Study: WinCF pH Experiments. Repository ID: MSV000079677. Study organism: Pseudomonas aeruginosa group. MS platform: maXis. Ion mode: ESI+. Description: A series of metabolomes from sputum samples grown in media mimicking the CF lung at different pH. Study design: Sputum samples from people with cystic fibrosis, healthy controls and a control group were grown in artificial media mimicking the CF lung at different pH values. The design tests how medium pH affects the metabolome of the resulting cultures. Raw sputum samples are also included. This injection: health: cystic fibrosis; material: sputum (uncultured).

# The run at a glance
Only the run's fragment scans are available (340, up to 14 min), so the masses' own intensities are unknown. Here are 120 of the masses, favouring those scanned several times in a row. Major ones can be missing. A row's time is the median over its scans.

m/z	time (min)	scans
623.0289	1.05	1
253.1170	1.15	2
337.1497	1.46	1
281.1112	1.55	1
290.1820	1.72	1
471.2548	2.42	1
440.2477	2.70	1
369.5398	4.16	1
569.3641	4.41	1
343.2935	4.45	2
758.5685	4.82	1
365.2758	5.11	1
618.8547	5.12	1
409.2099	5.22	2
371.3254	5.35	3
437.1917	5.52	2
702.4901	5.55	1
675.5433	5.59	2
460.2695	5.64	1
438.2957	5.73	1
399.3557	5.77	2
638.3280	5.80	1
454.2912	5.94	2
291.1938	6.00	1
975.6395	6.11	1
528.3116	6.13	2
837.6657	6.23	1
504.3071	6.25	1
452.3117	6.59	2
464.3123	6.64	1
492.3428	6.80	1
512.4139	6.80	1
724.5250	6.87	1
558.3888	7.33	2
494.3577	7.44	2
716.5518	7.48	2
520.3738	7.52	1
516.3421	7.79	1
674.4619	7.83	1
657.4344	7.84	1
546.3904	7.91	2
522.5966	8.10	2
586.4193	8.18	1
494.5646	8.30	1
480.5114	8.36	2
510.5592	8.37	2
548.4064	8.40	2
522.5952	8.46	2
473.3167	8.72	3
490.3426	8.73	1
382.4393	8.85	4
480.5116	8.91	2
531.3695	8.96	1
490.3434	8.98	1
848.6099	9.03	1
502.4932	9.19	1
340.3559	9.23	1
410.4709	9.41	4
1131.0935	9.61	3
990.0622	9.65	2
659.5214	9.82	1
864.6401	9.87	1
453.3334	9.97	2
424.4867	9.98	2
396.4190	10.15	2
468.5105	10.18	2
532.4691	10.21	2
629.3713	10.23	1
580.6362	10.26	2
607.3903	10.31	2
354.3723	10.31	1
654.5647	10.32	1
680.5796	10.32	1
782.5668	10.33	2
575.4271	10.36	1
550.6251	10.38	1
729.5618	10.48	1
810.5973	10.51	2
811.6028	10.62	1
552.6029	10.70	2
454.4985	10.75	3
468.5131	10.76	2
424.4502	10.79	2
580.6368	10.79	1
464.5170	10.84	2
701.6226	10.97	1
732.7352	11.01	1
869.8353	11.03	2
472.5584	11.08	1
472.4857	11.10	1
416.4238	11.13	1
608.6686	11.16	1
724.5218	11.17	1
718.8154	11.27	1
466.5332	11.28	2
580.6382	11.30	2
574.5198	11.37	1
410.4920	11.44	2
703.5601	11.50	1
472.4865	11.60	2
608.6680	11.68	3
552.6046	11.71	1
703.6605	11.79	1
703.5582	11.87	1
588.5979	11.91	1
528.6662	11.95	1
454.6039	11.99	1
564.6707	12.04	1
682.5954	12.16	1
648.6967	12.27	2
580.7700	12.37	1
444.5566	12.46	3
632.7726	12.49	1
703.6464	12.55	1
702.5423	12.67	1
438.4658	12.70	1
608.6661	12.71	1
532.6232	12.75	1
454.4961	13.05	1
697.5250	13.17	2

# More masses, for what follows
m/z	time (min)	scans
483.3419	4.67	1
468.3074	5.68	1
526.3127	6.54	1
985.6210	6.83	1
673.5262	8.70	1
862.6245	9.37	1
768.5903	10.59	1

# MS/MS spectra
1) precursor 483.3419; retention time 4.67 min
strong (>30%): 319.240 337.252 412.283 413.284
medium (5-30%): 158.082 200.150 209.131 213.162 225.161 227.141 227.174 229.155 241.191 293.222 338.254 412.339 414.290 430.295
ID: [M+NH4]+ of C26H43NO6; best candidate, uncertain: glycocholic acid, CC(CCC(=O)NCC(=O)O)C1CCC2C3C(O)CC4CC(O)CCC4(C)C3CC(O)C12C. Class: Steroids and steroid derivatives.
Ranked candidates for C26H43NO6 [M+NH4]+:
  glycocholic acid, CC(CCC(=O)NCC(=O)O)C1CCC2C3C(O)CC4CC(O)CCC4(C)C3CC(O)C12C 0.66
  CC(CCC(=O)NCC(=O)O)C1CCC2C3(O)CCC4CC(O)CCC4(C)C3CC(O)C12C 0.04
  glycohyocholic acid, CC(CCC(=O)NCC(=O)O)C1CCC2C3C(O)C(O)C4CC(O)CCC4(C)C3CCC12C 0.03
  not listed 0.27
Peaks:
  225.161 C12H21N2O2+
  227.174 C12H23N2O2+
  229.155 C11H21N2O3+
  241.191 C13H25N2O2+
  293.222 C17H29N2O2+ (loss of C9H18O4)
  337.252 C24H33O+
  412.283 C26H38NO3+
  412.339 C24H46NO4+ (loss of C2HNO2)
  430.295 C26H40NO4+ (loss of 2 H2O + NH3)

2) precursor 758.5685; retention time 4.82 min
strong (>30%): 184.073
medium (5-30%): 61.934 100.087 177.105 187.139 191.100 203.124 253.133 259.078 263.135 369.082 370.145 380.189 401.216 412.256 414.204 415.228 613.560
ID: Lipid: PC 34:2 (C42H80NO8P, [M+H]+).
Peaks:
  184.073 C5H15NO4P+

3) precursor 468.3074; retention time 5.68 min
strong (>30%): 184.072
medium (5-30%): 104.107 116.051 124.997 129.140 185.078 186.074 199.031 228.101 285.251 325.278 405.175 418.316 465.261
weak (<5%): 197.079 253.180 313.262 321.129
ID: Level 3: LPC 14:0 | C22H46NO7P | [M+H]+.
Peaks:
  104.107 C5H14NO+
  184.072 C5H15NO4P+
  253.180 C15H25O3+

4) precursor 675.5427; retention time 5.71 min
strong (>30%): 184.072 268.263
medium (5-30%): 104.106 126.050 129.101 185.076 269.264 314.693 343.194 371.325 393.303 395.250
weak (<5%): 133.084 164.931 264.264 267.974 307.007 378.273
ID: sphingomyelin; SM 32:1;O2; C37H75N2O6P; [M+H]+. Sum composition; the individual chains are not resolved.
Peaks:
  104.106 C5H14NO+
  129.101 C6H13N2O+
  184.072 C5H15NO4P+
  268.263 C17H34NO+
  371.325 C21H43N2O3+

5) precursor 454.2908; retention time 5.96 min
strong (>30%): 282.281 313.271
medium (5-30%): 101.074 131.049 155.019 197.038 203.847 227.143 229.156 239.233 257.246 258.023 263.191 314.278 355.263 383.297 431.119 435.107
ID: Lipid: LPE 16:0 (C21H44NO7P, [M+H]+).
Peaks:
  131.049 C9H7O+
  227.143 C16H19O+
  257.246 C16H33O2+ (loss of C5H12NO5P)

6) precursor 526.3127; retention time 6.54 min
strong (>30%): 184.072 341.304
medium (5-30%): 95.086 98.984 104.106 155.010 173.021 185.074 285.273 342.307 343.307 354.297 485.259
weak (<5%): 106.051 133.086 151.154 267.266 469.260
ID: [M+H]+ of LPS 18:0, C24H48NO9P.
Peaks:
  95.086 C7H11+
  98.984 H4O4P+
  104.106 C5H14NO+
  106.051 C3H8NO3+
  133.086 C6H13O3+
  155.010 C3H8O5P+
  173.021 C3H10O6P+
  184.072 C5H15NO4P+
  267.266 C18H35O+
  341.304 C21H41O3+ (loss of C3H8NO6P)

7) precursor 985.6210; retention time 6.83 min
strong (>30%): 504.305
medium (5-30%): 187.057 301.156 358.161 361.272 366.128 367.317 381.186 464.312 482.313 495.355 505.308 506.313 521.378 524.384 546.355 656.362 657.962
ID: A weak lead: LPE 18:0, C23H48NO7P, [2M+Na]+. Another ion of the same compound would help confirm this.
Peaks:
  187.057 C6H12NaO5+
  367.317 C21H44NaO3+

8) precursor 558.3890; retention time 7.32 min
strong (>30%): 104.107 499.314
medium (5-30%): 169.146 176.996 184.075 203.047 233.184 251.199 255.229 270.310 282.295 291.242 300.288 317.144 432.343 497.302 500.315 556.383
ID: Likely the lipid LPC O-20:1 (C28H58NO6P, [M+Na]+).
Peaks:
  104.107 C5H14NO+
  251.199 C14H28NaO2+
  300.288 C18H38NO2+
  499.314 C25H49NaO6P+ (loss of C3H9N)

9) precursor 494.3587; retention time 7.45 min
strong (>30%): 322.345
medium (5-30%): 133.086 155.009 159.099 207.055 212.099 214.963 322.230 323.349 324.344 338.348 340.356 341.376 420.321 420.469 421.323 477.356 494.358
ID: A weak lead: LPE O-20:1, C25H52NO6P, [M+H]+.
Peaks:
  322.345 C22H44N+ (loss of C3H9O6P)
  340.356 C22H46NO+ (loss of C3H7O5P)
  341.376 C23H49O+ (loss of C2H4NO5P)
  420.321 C22H47NO4P+ (loss of C3H6O2)
  494.358 C25H53NO6P+ (precursor)

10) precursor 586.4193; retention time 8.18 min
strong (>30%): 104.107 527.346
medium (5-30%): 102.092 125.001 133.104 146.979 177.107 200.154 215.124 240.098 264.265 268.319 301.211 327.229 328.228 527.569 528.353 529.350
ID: A weak lead: LPC O-22:1, C30H62NO6P, [M+Na]+.
Peaks:
  102.092 C5H12NO+
  104.107 C5H14NO+
  264.265 C16H35NNa+
  327.229 C15H36O5P+
  527.346 C27H53NaO6P+ (loss of C3H9N)

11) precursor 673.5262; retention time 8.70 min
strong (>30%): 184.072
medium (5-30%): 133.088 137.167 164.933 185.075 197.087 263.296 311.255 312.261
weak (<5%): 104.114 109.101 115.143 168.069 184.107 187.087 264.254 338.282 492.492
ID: Lipid: SM 32:2;O2 (C37H73N2O6P, [M+H]+).
Peaks:
  109.101 C8H13+

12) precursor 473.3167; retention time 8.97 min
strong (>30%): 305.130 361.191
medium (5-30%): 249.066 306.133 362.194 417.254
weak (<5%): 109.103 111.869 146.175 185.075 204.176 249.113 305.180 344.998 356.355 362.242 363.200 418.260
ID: C29H46O3P+; most likely C29H45O3P as [M+H]+. No structure assigned. Class: Benzene and substituted derivatives.
Ranked candidates for C29H45O3P [M+H]+:
  CC(C)(C)c1ccc(OP(C)(=O)Oc2ccc(C(C)(C)C)cc2C(C)(C)C)c(C(C)(C)C)c1 0.25
  bis(2,4-ditert-butylphenyl) methyl phosphite, COP(Oc1ccc(C(C)(C)C)cc1C(C)(C)C)Oc1ccc(C(C)(C)C)cc1C(C)(C)C 0.14
  Cc1cc(C(C)(C)C)c(OP(O)Oc2ccc(C(C)(C)C)cc2C(C)(C)C)c(C(C)(C)C)c1 0.11
  not listed 0.50
Peaks:
  249.066 C13H14O3P+
  305.130 C17H22O3P+ (loss of C12H24)
  361.191 C21H30O3P+ (loss of C8H16)
  417.254 C25H38O3P+ (loss of C4H8)

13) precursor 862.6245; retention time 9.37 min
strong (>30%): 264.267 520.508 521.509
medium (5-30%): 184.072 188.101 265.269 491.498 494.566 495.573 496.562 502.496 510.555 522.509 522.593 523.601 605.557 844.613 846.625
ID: Likely the lipid Hex2Cer 34:1;O2 (C46H87NO13, [M+H]+).
Peaks:
  264.267 C18H34N+
  494.566 C34H72N+
  502.496 C34H64NO+
  520.508 C34H66NO2+
  844.613 C46H86NO12+ (loss of H2O)

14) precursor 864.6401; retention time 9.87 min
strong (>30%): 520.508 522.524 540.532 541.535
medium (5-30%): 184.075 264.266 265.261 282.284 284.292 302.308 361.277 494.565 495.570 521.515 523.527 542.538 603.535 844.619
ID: C46H90NO13+; most likely C46H89NO13 as [M+H]+. No structure assigned.
Peaks:
  184.075 C12H10NO+
  264.266 C18H34N+
  494.565 C34H72N+
  520.508 C34H66NO2+
  522.524 C34H68NO2+
  540.532 C34H70NO3+

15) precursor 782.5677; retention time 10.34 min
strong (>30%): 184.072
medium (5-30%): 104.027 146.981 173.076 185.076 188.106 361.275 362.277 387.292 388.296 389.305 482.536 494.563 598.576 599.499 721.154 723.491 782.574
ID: C44H81NO8P+; most likely C44H80NO8P as [M+H]+. No structure assigned. Class: Glycerophospholipids.
Peaks:
  184.072 C5H15NO4P+
  188.106 C12H14NO+
  361.275 C23H37O3+
  388.296 C21H43NO3P+
  389.305 C25H41O3+
  494.563 C34H72N+
  598.576 C37H76NO4+ (loss of C7H5O4P)
  599.499 C39H67O4+ (loss of C5H14NO4P)
  723.491 C41H72O8P+ (loss of C3H9N)
  782.574 C44H81NO8P+ (precursor)

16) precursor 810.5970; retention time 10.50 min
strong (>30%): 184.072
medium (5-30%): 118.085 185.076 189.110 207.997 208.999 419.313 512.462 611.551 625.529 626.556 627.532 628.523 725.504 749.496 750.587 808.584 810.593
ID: Likely the lipid PC 38:4 (C46H84NO8P, [M+H]+).
Peaks:
  184.072 C5H15NO4P+
  419.313 C26H43O4+
  627.532 C41H71O4+ (loss of C5H14NO4P)
  810.593 C46H85NO8P+ (precursor)

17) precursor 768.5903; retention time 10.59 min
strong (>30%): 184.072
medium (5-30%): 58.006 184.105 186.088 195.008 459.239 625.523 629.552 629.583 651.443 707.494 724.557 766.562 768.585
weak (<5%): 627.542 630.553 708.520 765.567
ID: ether phosphatidylcholine; PC O-36:4; C44H82NO7P; [M+H]+.
Peaks:
  184.072 C5H15NO4P+
  186.088 C5H17NO4P+
  629.552 C41H73O4+ (loss of C3H10NO3P)
  629.583 C42H77O3+ (loss of C2H6NO4P)
  768.585 C44H83NO7P+ (precursor)

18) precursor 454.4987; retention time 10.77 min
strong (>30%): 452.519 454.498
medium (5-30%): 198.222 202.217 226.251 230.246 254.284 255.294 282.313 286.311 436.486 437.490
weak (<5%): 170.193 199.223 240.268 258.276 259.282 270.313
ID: C30H64NO+; most likely C30H63NO as [M+H]+. No structure assigned.

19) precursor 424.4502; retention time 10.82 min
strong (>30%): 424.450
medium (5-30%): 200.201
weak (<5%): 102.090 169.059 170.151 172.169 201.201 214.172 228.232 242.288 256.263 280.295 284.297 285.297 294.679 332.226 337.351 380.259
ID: C28H58NO+; most likely C28H57NO as [M+H]+. No structure assigned.
Ranked candidates for C28H57NO [M+H]+:
  N-hexadecyldodecanamide, CCCCCCCCCCCCCCCCNC(=O)CCCCCCCCCCC 0.32
  N-dodecylhexadecanamide, CCCCCCCCCCCCCCCC(=O)NCCCCCCCCCCCC 0.27
  N-tetradecyltetradecanamide, CCCCCCCCCCCCCCNC(=O)CCCCCCCCCCCCC 0.05
  not listed 0.36
Peaks:
  172.169 C10H22NO+
  200.201 C12H26NO+
  228.232 C14H30NO+ (loss of C14H28)
  256.263 C16H34NO+ (loss of C12H24)
  424.450 C28H58NO+ (precursor)

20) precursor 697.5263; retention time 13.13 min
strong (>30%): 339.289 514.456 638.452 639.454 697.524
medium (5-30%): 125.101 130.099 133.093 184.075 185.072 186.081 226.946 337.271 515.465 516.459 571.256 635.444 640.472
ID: Likely the lipid SM 32:1;O2 (C37H75N2O6P, [M+Na]+).
Peaks:
  184.075 C12H10NO+
  638.452 C34H66NNaO6P+ (loss of C3H9N)
  697.524 C37H75N2NaO6P+ (precursor)

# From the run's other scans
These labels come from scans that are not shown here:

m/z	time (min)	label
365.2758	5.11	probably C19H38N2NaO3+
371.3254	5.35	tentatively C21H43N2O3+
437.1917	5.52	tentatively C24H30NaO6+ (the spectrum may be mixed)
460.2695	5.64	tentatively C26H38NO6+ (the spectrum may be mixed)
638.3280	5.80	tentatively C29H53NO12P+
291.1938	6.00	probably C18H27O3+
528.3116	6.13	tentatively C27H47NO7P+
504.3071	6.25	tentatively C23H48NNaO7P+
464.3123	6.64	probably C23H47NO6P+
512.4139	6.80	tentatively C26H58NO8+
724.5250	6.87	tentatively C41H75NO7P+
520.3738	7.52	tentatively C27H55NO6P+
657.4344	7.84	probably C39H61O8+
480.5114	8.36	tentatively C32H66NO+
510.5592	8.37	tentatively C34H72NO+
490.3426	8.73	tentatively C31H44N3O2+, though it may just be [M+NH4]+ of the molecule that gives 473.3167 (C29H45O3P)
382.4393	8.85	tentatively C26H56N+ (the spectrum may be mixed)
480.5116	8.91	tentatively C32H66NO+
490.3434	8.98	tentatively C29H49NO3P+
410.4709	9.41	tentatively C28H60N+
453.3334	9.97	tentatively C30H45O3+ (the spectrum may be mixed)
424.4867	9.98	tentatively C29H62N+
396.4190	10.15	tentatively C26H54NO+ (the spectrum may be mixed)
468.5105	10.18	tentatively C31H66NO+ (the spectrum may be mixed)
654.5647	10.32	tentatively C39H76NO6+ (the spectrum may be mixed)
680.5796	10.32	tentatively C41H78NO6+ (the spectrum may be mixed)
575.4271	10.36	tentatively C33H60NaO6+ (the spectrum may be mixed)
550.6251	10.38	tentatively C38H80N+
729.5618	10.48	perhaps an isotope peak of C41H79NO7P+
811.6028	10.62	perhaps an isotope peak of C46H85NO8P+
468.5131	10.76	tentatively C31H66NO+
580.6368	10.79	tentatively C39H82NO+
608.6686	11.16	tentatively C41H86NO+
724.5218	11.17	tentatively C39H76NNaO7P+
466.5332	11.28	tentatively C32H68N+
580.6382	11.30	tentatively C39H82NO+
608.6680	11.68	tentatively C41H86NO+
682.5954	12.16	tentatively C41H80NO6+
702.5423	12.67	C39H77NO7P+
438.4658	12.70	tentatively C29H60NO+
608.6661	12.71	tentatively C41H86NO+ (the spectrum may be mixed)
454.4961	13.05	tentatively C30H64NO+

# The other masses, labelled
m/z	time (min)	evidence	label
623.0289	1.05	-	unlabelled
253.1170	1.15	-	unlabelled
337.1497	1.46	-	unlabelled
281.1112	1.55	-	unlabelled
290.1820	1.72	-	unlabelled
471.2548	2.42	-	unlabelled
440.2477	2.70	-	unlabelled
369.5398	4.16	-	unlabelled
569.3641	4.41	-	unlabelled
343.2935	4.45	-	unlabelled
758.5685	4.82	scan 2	PC 34:2, C42H80NO8P [M+H]+
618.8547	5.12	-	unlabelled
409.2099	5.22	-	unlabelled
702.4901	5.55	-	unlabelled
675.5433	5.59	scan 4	SM 32:1;O2, C37H75N2O6P [M+H]+
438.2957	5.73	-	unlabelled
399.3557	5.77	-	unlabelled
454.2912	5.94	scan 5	LPE 16:0, C21H44NO7P [M+H]+
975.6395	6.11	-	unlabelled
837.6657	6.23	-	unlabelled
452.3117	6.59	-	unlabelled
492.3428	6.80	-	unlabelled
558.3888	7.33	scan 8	likely LPC O-20:1, C28H58NO6P [M+Na]+
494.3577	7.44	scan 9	tentatively LPE O-20:1, C25H52NO6P [M+H]+
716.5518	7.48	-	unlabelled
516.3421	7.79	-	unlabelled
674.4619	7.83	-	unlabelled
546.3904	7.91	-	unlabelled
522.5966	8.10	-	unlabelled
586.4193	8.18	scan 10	tentatively LPC O-22:1, C30H62NO6P [M+Na]+
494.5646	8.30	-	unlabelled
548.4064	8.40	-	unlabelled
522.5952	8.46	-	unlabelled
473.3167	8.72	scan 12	probably C29H45O3P [M+H]+
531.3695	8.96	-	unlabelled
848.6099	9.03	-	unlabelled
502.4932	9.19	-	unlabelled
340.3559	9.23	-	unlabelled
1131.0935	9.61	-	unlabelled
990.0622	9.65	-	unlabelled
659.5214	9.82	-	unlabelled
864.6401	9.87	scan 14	probably C46H89NO13 [M+H]+
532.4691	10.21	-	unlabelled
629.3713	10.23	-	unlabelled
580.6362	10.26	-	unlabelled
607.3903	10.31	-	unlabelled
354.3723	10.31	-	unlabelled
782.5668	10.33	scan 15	probably C44H80NO8P [M+H]+
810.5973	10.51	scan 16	likely PC 38:4, C46H84NO8P [M+H]+
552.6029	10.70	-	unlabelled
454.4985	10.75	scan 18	probably C30H63NO [M+H]+
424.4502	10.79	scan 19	probably C28H57NO [M+H]+
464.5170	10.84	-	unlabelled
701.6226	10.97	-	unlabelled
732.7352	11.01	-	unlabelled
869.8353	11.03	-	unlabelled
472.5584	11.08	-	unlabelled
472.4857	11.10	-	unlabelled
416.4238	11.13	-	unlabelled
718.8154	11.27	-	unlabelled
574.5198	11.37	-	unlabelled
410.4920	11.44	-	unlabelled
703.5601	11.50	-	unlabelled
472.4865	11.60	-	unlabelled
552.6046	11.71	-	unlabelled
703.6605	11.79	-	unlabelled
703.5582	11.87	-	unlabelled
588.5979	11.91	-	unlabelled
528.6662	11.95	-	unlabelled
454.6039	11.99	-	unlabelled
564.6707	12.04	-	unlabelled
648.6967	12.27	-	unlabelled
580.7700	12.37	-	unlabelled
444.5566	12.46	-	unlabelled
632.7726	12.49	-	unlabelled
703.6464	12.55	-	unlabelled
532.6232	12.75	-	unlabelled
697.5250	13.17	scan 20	likely SM 32:1;O2, C37H75N2O6P [M+Na]+
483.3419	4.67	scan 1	tentatively glycocholic acid, C26H43NO6 [M+NH4]+
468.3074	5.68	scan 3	LPC 14:0, C22H46NO7P [M+H]+
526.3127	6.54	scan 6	LPS 18:0, C24H48NO9P [M+H]+
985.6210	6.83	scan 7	tentatively LPE 18:0, C23H48NO7P [2M+Na]+
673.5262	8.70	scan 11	SM 32:2;O2, C37H73N2O6P [M+H]+
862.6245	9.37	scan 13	likely Hex2Cer 34:1;O2, C46H87NO13 [M+H]+
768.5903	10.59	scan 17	PC O-36:4, C44H82NO7P [M+H]+

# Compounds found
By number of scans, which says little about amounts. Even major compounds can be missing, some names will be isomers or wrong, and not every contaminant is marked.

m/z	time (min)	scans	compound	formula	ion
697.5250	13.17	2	likely SM 32:1;O2	C37H75N2O6P	[M+Na]+
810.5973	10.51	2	likely PC 38:4	C46H84NO8P	[M+H]+
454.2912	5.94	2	LPE 16:0	C21H44NO7P	[M+H]+
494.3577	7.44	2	tentatively LPE O-20:1	C25H52NO6P	[M+H]+
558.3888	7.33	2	likely LPC O-20:1	C28H58NO6P	[M+Na]+
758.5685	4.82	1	PC 34:2	C42H80NO8P	[M+H]+
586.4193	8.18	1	tentatively LPC O-22:1	C30H62NO6P	[M+Na]+
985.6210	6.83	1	tentatively LPE 18:0	C23H48NO7P	[2M+Na]+
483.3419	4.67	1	tentatively glycocholic acid	C26H43NO6	[M+NH4]+
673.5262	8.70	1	SM 32:2;O2	C37H73N2O6P	[M+H]+
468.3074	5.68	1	LPC 14:0	C22H46NO7P	[M+H]+
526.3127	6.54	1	LPS 18:0	C24H48NO9P	[M+H]+
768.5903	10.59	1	PC O-36:4	C44H82NO7P	[M+H]+
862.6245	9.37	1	likely Hex2Cer 34:1;O2	C46H87NO13	[M+H]+